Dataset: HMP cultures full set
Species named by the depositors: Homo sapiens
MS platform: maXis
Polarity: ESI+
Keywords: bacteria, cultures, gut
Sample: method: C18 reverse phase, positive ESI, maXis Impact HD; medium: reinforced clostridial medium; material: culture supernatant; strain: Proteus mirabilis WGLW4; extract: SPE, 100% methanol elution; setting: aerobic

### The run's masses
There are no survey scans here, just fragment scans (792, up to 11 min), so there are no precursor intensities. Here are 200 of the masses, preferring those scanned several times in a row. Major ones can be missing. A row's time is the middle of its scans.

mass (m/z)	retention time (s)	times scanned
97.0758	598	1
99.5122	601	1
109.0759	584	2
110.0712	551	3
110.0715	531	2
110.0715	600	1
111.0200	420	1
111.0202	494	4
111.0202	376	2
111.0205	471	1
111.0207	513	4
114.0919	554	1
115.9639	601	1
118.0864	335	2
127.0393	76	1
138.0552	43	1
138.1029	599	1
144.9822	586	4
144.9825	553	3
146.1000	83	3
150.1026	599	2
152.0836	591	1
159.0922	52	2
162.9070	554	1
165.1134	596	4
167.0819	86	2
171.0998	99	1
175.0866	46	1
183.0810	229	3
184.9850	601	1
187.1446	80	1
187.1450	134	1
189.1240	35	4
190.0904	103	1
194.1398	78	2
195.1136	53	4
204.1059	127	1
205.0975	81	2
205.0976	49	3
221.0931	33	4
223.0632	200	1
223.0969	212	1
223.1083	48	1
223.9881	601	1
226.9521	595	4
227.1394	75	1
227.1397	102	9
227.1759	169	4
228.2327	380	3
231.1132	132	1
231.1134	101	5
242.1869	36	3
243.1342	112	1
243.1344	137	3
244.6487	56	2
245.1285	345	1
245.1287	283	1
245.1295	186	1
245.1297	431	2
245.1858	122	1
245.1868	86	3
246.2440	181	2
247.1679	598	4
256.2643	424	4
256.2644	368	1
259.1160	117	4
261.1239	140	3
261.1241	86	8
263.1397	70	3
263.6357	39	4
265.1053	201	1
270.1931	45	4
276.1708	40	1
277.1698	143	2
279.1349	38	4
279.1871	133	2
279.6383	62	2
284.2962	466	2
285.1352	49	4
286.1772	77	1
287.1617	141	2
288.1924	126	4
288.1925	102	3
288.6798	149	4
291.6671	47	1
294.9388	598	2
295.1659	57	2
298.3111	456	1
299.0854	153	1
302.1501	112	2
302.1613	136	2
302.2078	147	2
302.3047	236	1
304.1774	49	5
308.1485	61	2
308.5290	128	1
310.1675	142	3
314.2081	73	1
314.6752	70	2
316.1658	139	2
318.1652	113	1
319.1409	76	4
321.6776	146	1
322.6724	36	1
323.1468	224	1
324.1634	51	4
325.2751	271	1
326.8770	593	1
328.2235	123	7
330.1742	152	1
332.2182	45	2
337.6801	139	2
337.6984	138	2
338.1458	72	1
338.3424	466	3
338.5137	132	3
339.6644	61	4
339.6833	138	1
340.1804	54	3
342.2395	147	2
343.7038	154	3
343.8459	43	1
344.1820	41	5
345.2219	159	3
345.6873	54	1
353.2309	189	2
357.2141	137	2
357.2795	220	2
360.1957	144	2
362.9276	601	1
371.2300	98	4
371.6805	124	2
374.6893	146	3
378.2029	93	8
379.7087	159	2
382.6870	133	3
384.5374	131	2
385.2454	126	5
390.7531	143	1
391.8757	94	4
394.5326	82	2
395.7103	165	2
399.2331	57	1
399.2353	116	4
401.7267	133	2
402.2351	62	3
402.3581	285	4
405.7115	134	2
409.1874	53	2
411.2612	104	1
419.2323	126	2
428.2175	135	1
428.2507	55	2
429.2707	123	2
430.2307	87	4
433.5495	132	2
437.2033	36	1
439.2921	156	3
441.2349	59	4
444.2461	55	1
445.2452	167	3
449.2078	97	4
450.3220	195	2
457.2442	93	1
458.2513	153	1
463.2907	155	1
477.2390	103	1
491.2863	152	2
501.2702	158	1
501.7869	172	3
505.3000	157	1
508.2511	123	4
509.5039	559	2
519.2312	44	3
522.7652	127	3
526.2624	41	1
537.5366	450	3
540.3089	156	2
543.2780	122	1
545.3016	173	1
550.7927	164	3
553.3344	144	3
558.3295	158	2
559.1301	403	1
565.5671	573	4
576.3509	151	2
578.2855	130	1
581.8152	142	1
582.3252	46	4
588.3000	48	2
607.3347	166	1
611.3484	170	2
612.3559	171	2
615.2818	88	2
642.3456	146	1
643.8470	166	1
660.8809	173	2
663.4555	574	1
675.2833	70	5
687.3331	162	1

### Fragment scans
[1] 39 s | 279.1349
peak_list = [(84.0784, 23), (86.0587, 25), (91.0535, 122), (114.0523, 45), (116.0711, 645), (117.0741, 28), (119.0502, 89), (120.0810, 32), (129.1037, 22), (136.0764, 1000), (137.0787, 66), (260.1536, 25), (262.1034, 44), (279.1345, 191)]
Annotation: [M+H]+ of C14H18N2O4. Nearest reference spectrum tyrosyl-proline, C(N)(Cc1ccc(O)cc1)C(=O)N1CCCC1C(=O)O; the fit is partial, so an isomer is as likely. (Organic acids and derivatives > Carboxylic acids and derivatives).
Peak assignments: 91.0535 C7H7+; 116.0711 C5H10NO2+; 120.0810 C8H10N+; 136.0764 C8H10NO+; 279.1345 C14H19N2O4+ (precursor)

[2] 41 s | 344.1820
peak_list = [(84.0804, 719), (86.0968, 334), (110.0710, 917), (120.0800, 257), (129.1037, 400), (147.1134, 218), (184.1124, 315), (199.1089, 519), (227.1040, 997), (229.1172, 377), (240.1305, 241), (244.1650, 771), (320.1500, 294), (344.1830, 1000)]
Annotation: C15H26N3O6+; most likely C15H25N3O6 as [M+H]+. No structure assigned. (p = 0.90).
Peak assignments: 84.0804 C5H10N+; 86.0968 C5H12N+; 110.0710 C5H8N3+; 120.0800 C8H10N+; 147.1134 C6H15N2O2+; 184.1124 C13H14N+; 199.1089 C12H13N3+•; 227.1040 C13H13N3O+•; 229.1172 C10H17N2O4+; 244.1650 C11H22N3O3+; 344.1830 C15H26N3O6+ (precursor)

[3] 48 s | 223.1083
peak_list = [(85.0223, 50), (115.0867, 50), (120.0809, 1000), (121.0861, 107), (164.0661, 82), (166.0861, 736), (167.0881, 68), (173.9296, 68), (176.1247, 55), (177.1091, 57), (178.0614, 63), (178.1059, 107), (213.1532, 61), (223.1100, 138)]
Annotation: Tentatively Glycyl-phenylalanine, NCC(=O)NC(Cc1ccccc1)C(=O)O or a related isomer (C11H14N2O3, [M+H]+). (p = 0.55). Likely class: Carboxylic acids and derivatives.
Ranked candidates for C11H14N2O3 [M+H]+: Glycyl-phenylalanine, NCC(=O)NC(Cc1ccccc1)C(=O)O 0.34; 2-(methylcarbamoylamino)-3-phenylpropanoic acid, CNC(=O)NC(Cc1ccccc1)C(=O)O 0.04; other 0.62
Peak assignments: 115.0867 C5H11N2O+; 120.0809 C8H10N+; 166.0861 C9H12NO2+ loss of C2H3NO

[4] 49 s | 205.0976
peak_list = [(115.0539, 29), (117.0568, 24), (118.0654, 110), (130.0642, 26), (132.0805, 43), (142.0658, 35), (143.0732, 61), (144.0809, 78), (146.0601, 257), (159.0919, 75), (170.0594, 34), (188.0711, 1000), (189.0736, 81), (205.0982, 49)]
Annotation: Level 2: Tryptophan | C11H12N2O2 | [M+H]+ | NC(Cc1c[nH]c2ccccc12)C(=O)O Ambiguous: O=C(O)CNCc1c[nH]c2ccccc12 fits too. Class: Organoheterocyclic compounds / Indoles and derivatives.
Peak assignments: 115.0539 C9H7+ loss of C2H6N2O2; 118.0654 C8H8N+ loss of C3H5NO2; 130.0642 C9H8N+ loss of C2H5NO2; 132.0805 C9H10N+ loss of C2H3NO2; 142.0658 C10H8N+ loss of CH5NO2; 144.0809 C10H10N+ loss of CH3NO2; 146.0601 C9H8NO+ loss of C2H5NO; 159.0919 C10H11N2+ loss of CH2O2; 170.0594 C11H8NO+ loss of H2O + NH3; 188.0711 C11H10NO2+ loss of NH3; 205.0982 C11H13N2O2+ (precursor)

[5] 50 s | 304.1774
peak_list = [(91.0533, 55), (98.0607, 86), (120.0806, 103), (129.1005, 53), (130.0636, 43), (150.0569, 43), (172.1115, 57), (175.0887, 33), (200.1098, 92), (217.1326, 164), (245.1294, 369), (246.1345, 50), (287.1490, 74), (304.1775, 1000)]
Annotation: [M+H]+ of C15H21N5O2; probably N=C(N)NCCCC1NC(=O)C(Cc2ccccc2)NC1=O or a near isomer. (p = 0.76). Likely class: Carboxylic acids and derivatives.
Peak assignments: 91.0533 C7H7+; 98.0607 C5H8NO+; 120.0806 C8H10N+; 130.0636 C9H8N+; 172.1115 C12H14N+; 217.1326 C13H17N2O+ loss of C2H5N3O; 245.1294 C14H17N2O2+ loss of CH5N3; 287.1490 C15H19N4O2+ loss of NH3; 304.1775 C15H22N5O2+ (precursor)

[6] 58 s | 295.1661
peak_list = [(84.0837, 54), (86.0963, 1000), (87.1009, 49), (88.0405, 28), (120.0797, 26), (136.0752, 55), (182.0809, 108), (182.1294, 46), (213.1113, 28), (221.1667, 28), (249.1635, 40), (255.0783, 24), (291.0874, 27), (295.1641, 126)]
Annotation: Tentatively H-Leu-Tyr-OH, CC(C)CC(N)C(=O)NC(Cc1ccc(O)cc1)C(=O)O or a related isomer (C15H22N2O4, [M+H]+). (p = 0.65). Likely class: Carboxylic acids and derivatives.
Peak assignments: 86.0963 C5H12N+; 136.0752 C8H10NO+; 182.0809 C9H12NO3+; 295.1641 C15H23N2O4+ (precursor)

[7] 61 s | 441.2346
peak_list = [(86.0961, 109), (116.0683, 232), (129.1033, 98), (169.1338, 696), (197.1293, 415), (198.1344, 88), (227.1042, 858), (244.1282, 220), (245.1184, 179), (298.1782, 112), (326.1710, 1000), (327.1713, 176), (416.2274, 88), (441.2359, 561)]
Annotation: C20H33N4O7+; most likely C20H32N4O7 as [M+H]+. No structure assigned. (p = 0.89).
Peak assignments: 86.0961 C5H12N+; 169.1338 C9H17N2O+; 197.1293 C10H17N2O2+; 244.1282 C10H18N3O4+; 298.1782 C19H24NO2+; 326.1710 C15H24N3O5+; 327.1713 C19H23N2O3+; 441.2359 C20H33N4O7+ (precursor)

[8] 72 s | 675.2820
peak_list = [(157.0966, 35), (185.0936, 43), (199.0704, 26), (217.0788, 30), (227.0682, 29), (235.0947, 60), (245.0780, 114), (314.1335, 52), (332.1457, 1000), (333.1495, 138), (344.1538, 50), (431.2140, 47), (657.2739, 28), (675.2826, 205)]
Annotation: C27H43N6O14+; most likely C27H42N6O14 as [M+H]+. No structure assigned. (p = 0.97). Likely class: Polypeptides.
Peak assignments: 314.1335 C13H20N3O6+; 675.2826 C27H43N6O14+ (precursor)

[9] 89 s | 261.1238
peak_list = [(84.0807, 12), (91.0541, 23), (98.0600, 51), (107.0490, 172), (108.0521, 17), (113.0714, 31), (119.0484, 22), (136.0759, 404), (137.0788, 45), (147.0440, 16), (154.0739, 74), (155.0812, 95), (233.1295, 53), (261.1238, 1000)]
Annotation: C14H16N2O3, [M+H]+: cyclo(tyrosyl-prolyl) or an isomer (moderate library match). O=C1C(Cc2ccc(O)cc2)N=C(O)C2CCCN12. Belongs to Carboxylic acids and derivatives.
Peak assignments: 91.0541 C7H7+; 98.0600 C5H8NO+; 107.0490 C7H7O+; 113.0714 C5H9N2O+; 119.0484 C8H7O+; 136.0759 C8H10NO+; 147.0440 C9H7O2+; 154.0739 C7H10N2O2+•; 155.0812 C7H11N2O2+; 233.1295 C13H17N2O2+ loss of CO; 261.1238 C14H17N2O3+ (precursor)

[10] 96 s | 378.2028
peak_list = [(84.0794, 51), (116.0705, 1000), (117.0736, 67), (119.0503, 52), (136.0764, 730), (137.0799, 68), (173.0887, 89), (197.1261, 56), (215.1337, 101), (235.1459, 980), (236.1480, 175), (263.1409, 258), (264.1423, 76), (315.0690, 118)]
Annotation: [M+H]+ of C19H27N3O5; probably Tyr-Val-Pro, CC(C)C(NC(=O)C(N)Cc1ccc(O)cc1)C(=O)N1CCCC1C(=O)O or a near isomer. (p = 0.75). Likely class: Carboxylic acids and derivatives.
Peak assignments: 84.0794 C5H10N+; 116.0705 C5H10NO2+; 136.0764 C8H10NO+; 235.1459 C18H19+; 263.1409 C17H17N3+•

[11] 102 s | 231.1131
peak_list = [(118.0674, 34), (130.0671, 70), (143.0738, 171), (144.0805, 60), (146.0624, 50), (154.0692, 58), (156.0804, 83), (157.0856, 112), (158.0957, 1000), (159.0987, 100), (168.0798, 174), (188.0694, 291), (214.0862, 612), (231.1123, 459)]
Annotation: [M+H]+ of C13H14N2O2. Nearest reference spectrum Tetrahydroharman-3-carboxylic acid, CC1NC(C(=O)O)Cc2c1[nH]c1ccccc21; the fit is partial, so an isomer is as likely. Belongs to Harmala alkaloids.
Peak assignments: 143.0738 C10H9N+•; 144.0805 C10H10N+ loss of C3H5NO2; 158.0957 C11H12N+ loss of C2H3NO2; 168.0798 C12H10N+ loss of CH5NO2; 188.0694 C11H10NO2+ loss of C2H5N; 214.0862 C13H12NO2+ loss of NH3; 231.1123 C13H15N2O2+ (precursor)

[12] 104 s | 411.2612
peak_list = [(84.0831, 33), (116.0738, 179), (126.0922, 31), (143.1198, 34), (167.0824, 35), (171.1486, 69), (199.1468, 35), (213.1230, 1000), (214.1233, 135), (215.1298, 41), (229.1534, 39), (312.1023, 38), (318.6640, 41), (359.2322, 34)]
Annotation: [M+H]+ of C20H34N4O5; probably CC(C)C(N)C(=O)NC(C(=O)N1CCCC1C(=O)N1CCCC1C(=O)O)C(C)C or a near isomer. (p = 0.74). Likely class: Polypeptides.
Peak assignments: 171.1486 C9H19N2O+; 213.1230 C10H17N2O3+; 214.1233 C14H16NO+

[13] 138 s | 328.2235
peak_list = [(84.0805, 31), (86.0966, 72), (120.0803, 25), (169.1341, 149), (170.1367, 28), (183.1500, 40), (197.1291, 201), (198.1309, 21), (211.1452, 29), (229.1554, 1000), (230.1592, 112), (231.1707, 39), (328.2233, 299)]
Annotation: C16H30N3O4+; most likely C16H29N3O4 as [M+H]+. No structure assigned. (p = 1.00). Likely class: Carboxylic acids and derivatives.
Ranked candidates for C16H29N3O4 [M+H]+: Diprotin B, CC(C)CC(NC(=O)C1CCCN1C(=O)C(N)C(C)C)C(=O)O 0.44; CCC(C)C(NC(=O)C1CCCN1C(=O)C(N)C(C)C)C(=O)O 0.30; other 0.26
Peak assignments: 86.0966 C5H12N+; 169.1341 C9H17N2O+; 197.1291 C10H17N2O2+; 229.1554 C11H21N2O3+ loss of C5H9NO; 328.2233 C16H30N3O4+ (precursor)

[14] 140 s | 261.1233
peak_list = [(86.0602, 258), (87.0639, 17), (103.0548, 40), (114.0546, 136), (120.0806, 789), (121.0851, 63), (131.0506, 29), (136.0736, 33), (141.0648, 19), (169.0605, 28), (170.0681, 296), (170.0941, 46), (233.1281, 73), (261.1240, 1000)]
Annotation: Tentative: cyclo(Phe-4-Hyp) (C14H16N2O3, [M+H]+), O=C1NC(Cc2ccccc2)C(=O)N2CC(O)CC12, or a close isomer. Compound class: Carboxylic acids and derivatives.
Peak assignments: 103.0548 C8H7+; 114.0546 C5H8NO2+; 120.0806 C8H10N+; 170.0681 C7H10N2O3+•; 233.1281 C13H17N2O2+ loss of CO; 261.1240 C14H17N2O3+ (precursor)

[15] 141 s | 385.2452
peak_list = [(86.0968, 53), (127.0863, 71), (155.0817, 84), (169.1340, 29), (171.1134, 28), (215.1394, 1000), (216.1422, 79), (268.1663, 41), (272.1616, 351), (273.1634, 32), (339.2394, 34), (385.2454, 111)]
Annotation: C18H33N4O5+; most likely C18H32N4O5 as [M+H]+. No structure assigned. (p = 0.99). Likely class: Polypeptides.
Ranked candidates for C18H32N4O5 [M+H]+: CCC(C)C(N)C(=O)NCC(=O)N1CCCC1C(=O)NC(C(=O)O)C(C)C (in silico) 0.11; CC(C)CC(N)C(=O)NCC(=O)N1CCCC1C(=O)NC(C(=O)O)C(C)C (in silico) 0.11; other 0.78
Peak assignments: 86.0968 C5H12N+; 127.0863 C6H11N2O+; 155.0817 C7H11N2O2+; 215.1394 C10H19N2O3+; 385.2454 C18H33N4O5+ (precursor)

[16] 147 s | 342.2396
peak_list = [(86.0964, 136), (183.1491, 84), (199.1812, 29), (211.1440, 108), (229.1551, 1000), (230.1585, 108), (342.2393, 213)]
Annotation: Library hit: diprotin A; C17H31N3O4; [M+H]+; CCC(C)C(N)C(=O)N1CCCC1C(=O)NC(C(=O)O)C(C)CC. A positional isomer or stereoisomer could give the same spectrum. Compound class: Carboxylic acids and derivatives.
Peak assignments: 86.0964 C5H12N+; 183.1491 C10H19N2O+; 211.1440 C11H19N2O2+; 229.1551 C11H21N2O3+; 342.2393 C17H32N3O4+ (precursor)

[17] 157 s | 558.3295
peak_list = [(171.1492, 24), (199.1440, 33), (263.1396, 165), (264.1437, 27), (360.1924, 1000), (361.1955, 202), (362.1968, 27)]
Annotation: [M+H]+ of C29H43N5O6; probably CC(C)C(N)C(=O)NC(C(=O)N1CCCC1C(=O)N1CCCC1C(=O)NC(Cc1ccccc1)C(=O)O)C(C)C or a near isomer. (p = 0.78). Likely class: Polypeptides.
Peak assignments: 263.1396 C14H19N2O3+; 360.1924 C19H26N3O4+

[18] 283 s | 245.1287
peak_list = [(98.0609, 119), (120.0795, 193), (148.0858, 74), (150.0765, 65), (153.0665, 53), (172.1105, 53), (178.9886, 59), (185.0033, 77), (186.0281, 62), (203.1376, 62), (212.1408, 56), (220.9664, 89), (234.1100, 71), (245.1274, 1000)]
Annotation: Tentatively cyclo(L-Phe-D-Pro), O=C1NC(Cc2ccccc2)C(=O)N2CCCC12 or a related isomer (C14H16N2O2, [M+H]+).

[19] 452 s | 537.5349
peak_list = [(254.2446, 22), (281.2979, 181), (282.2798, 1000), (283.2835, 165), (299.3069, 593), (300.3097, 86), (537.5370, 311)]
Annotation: Tentatively N-[2-(hexadecanoylamino)ethyl]hexadecanamide, CCCCCCCCCCCCCCCC(=O)NCCNC(=O)CCCCCCCCCCCCCCC or a related isomer (C34H68N2O2, [M+H]+). (p = 0.67). Likely class: Fatty Acyls.
Peak assignments: 282.2798 C18H36NO+; 299.3069 C18H39N2O+; 537.5370 C34H69N2O2+ (precursor)

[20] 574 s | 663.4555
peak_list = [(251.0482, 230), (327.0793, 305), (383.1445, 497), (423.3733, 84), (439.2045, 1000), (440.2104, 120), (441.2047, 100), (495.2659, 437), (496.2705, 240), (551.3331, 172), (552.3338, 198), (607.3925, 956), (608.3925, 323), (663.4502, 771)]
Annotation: Tentatively Tris(2,4-di-tert-butylphenyl)phosphate, CC(C)(C)c1ccc(OP(=O)(Oc2ccc(C(C)(C)C)cc2C(C)(C)C)Oc2ccc(C(C)(C)C)cc2C(C)(C)C)c(C(C)(C)C)c1 (C42H63O4P, [M+H]+). (p = 0.59). Likely class: Organic phosphoric acids and derivatives.
Ranked candidates for C42H63O4P [M+H]+: Tris(2,4-di-tert-butylphenyl)phosphate, CC(C)(C)c1ccc(OP(=O)(Oc2ccc(C(C)(C)C)cc2C(C)(C)C)Oc2ccc(C(C)(C)C)cc2C(C)(C)C)c(C(C)(C)C)c1 0.59; other 0.41
Peak assignments: 439.2045 C26H32O4P+; 495.2659 C30H40O4P+; 496.2705 C30H41O4P+•; 552.3338 C34H49O4P+•; 607.3925 C38H56O4P+ loss of C4H8; 608.3925 C38H57O4P+•; 663.4502 C42H64O4P+ (precursor)

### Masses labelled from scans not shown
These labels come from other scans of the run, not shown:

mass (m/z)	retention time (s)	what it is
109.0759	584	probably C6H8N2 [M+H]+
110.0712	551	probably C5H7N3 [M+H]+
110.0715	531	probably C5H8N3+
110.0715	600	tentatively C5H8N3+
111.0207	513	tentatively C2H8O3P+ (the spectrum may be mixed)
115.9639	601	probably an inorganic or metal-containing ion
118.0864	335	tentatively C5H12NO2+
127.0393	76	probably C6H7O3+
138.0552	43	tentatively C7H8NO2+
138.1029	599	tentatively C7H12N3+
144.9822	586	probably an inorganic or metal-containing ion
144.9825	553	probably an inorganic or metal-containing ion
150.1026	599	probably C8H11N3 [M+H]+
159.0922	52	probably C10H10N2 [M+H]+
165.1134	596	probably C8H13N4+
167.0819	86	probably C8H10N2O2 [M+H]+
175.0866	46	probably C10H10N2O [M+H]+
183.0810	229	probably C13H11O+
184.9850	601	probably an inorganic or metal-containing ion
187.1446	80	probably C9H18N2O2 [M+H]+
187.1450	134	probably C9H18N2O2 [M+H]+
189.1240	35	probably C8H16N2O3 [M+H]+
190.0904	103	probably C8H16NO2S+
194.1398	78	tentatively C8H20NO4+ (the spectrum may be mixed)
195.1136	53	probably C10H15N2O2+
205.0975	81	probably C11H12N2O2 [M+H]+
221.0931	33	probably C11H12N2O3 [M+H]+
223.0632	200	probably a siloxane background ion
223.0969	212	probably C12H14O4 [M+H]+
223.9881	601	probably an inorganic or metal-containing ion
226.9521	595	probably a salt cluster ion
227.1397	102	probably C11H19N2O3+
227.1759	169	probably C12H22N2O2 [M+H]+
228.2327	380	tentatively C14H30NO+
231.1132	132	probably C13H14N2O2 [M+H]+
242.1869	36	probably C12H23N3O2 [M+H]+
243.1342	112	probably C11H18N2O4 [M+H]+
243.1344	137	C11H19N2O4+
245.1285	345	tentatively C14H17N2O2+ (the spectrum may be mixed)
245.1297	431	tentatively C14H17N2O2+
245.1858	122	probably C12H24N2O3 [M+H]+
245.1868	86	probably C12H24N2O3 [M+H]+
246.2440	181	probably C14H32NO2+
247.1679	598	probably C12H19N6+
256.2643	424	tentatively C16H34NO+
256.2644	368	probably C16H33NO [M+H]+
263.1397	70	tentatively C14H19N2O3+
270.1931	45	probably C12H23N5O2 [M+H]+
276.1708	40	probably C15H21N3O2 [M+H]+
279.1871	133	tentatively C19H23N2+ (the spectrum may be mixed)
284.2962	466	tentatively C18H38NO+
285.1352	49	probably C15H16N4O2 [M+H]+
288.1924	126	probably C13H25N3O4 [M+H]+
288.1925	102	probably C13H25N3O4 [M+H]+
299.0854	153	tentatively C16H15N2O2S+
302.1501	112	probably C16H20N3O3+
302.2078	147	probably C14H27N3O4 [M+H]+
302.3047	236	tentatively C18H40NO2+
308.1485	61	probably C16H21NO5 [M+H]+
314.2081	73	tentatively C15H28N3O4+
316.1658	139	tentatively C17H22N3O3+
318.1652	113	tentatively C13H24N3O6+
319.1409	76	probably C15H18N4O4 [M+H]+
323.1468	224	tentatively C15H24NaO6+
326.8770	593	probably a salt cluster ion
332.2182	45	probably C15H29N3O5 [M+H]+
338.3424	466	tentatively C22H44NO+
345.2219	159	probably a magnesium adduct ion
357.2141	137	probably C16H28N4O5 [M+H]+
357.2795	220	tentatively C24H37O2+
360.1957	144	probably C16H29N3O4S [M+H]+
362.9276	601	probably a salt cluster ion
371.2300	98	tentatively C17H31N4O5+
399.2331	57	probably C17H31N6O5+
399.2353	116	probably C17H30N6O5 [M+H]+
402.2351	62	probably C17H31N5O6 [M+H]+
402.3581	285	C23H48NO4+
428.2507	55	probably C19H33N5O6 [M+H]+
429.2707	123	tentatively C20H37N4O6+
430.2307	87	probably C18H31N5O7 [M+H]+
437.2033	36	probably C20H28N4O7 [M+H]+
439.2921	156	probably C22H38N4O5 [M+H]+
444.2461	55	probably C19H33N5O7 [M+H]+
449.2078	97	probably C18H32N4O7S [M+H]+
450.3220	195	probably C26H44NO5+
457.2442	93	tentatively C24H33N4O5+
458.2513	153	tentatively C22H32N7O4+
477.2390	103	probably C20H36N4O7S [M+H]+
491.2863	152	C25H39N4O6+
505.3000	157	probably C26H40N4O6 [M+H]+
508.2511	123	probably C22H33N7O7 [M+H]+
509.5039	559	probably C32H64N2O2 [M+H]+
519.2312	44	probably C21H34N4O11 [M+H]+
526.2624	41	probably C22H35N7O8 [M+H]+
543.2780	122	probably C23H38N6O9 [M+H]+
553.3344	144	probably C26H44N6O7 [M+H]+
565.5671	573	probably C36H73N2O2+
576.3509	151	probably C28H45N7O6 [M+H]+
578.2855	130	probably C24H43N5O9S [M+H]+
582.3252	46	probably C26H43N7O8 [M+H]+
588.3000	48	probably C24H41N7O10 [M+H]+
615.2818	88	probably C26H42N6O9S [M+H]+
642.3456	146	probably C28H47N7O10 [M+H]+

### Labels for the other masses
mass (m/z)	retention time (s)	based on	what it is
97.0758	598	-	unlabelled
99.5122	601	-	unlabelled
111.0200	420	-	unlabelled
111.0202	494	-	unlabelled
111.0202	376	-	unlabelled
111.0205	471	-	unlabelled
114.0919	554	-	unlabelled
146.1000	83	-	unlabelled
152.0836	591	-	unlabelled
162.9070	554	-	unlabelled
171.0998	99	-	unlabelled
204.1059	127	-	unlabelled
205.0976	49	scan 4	putatively Tryptophan or an isomer, C11H12N2O2 [M+H]+
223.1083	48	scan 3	tentatively Glycyl-phenylalanine or an isomer, C11H14N2O3 [M+H]+
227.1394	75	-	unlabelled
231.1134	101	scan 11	tentatively Tetrahydroharman-3-carboxylic acid or an isomer, C13H14N2O2 [M+H]+
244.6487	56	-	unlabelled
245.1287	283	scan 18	tentatively cyclo(L-Phe-D-Pro) or an isomer, C14H16N2O2 [M+H]+
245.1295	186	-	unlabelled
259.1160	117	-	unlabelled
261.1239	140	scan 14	tentatively cyclo(Phe-4-Hyp) or an isomer, C14H16N2O3 [M+H]+
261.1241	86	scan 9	tentatively cyclo(tyrosyl-prolyl) or an isomer, C14H16N2O3 [M+H]+
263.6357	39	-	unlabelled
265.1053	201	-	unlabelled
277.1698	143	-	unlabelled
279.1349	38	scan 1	tentatively tyrosyl-proline or an isomer, C14H18N2O4 [M+H]+
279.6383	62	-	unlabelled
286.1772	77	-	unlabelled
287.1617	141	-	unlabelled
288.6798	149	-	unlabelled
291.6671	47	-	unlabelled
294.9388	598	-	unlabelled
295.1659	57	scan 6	tentatively H-Leu-Tyr-OH or an isomer, C15H22N2O4 [M+H]+
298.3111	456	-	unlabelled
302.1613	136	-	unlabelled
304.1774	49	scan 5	likely N=C(N)NCCCC1NC(=O)C(Cc2ccccc2)NC1=O or an isomer, C15H21N5O2 [M+H]+
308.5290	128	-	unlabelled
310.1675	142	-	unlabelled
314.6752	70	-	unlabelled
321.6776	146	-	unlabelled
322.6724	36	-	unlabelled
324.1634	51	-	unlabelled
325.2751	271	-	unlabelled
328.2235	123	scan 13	probably C16H29N3O4 [M+H]+
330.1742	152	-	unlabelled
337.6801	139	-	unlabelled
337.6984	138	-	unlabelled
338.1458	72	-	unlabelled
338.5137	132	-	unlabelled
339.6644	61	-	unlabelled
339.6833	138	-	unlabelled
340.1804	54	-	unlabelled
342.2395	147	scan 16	putatively diprotin A or an isomer, C17H31N3O4 [M+H]+
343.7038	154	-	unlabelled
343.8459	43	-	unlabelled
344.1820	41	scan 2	probably C15H25N3O6 [M+H]+
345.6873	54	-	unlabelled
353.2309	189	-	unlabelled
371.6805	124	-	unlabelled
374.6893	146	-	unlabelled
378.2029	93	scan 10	likely Tyr-Val-Pro or an isomer, C19H27N3O5 [M+H]+
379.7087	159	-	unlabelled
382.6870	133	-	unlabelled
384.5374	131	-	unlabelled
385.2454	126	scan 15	probably C18H32N4O5 [M+H]+
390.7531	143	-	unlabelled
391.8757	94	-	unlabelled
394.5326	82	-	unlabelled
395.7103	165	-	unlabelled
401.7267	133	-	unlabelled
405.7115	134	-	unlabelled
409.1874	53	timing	probably [2M+H]+ of the molecule that gives 205.0976 (putatively Tryptophan or an isomer)
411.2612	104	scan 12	likely CC(C)C(N)C(=O)NC(C(=O)N1CCCC1C(=O)N1CCCC1C(=O)O)C(C)C or an isomer, C20H34N4O5 [M+H]+
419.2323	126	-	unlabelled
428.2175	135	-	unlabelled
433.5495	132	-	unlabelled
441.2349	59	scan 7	probably C20H32N4O7 [M+H]+
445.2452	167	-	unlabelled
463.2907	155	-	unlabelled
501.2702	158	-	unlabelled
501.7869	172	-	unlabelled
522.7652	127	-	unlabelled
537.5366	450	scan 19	tentatively N-[2-(hexadecanoylamino)ethyl]hexadecanamide or an isomer, C34H68N2O2 [M+H]+, usually a lab contaminant
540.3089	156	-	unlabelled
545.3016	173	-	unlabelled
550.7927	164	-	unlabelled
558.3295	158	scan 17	likely CC(C)C(N)C(=O)NC(C(=O)N1CCCC1C(=O)N1CCCC1C(=O)NC(Cc1ccccc1)C(=O)O)C(C)C or an isomer, C29H43N5O6 [M+H]+
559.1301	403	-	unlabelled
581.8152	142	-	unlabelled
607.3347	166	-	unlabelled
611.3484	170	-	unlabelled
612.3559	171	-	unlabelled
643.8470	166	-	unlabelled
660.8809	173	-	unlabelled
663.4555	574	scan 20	tentatively Tris(2,4-di-tert-butylphenyl)phosphate, C42H63O4P [M+H]+, usually a lab contaminant
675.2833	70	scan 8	probably C27H42N6O14 [M+H]+
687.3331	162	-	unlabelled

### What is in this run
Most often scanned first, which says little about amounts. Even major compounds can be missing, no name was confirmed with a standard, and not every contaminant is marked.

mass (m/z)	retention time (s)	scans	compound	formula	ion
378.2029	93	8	likely Tyr-Val-Pro or an isomer	C19H27N3O5	[M+H]+
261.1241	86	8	tentatively cyclo(tyrosyl-prolyl) or an isomer	C14H16N2O3	[M+H]+
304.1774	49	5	likely N=C(N)NCCCC1NC(=O)C(Cc2ccccc2)NC1=O or an isomer	C15H21N5O2	[M+H]+
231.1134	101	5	tentatively Tetrahydroharman-3-carboxylic acid or an isomer	C13H14N2O2	[M+H]+
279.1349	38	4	tentatively tyrosyl-proline or an isomer	C14H18N2O4	[M+H]+
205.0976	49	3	putatively Tryptophan or an isomer	C11H12N2O2	[M+H]+
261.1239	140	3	tentatively cyclo(Phe-4-Hyp) or an isomer	C14H16N2O3	[M+H]+
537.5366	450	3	tentatively N-[2-(hexadecanoylamino)ethyl]hexadecanamide or an isomer, usually a lab contaminant	C34H68N2O2	[M+H]+
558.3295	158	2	likely CC(C)C(N)C(=O)NC(C(=O)N1CCCC1C(=O)N1CCCC1C(=O)NC(Cc1ccccc1)C(=O)O)C(C)C or an isomer	C29H43N5O6	[M+H]+
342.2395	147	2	putatively diprotin A or an isomer	C17H31N3O4	[M+H]+
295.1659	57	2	tentatively H-Leu-Tyr-OH or an isomer	C15H22N2O4	[M+H]+
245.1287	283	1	tentatively cyclo(L-Phe-D-Pro) or an isomer	C14H16N2O2	[M+H]+
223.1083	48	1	tentatively Glycyl-phenylalanine or an isomer	C11H14N2O3	[M+H]+
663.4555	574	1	tentatively Tris(2,4-di-tert-butylphenyl)phosphate, usually a lab contaminant	C42H63O4P	[M+H]+
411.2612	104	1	likely CC(C)C(N)C(=O)NC(C(=O)N1CCCC1C(=O)N1CCCC1C(=O)O)C(C)C or an isomer	C20H34N4O5	[M+H]+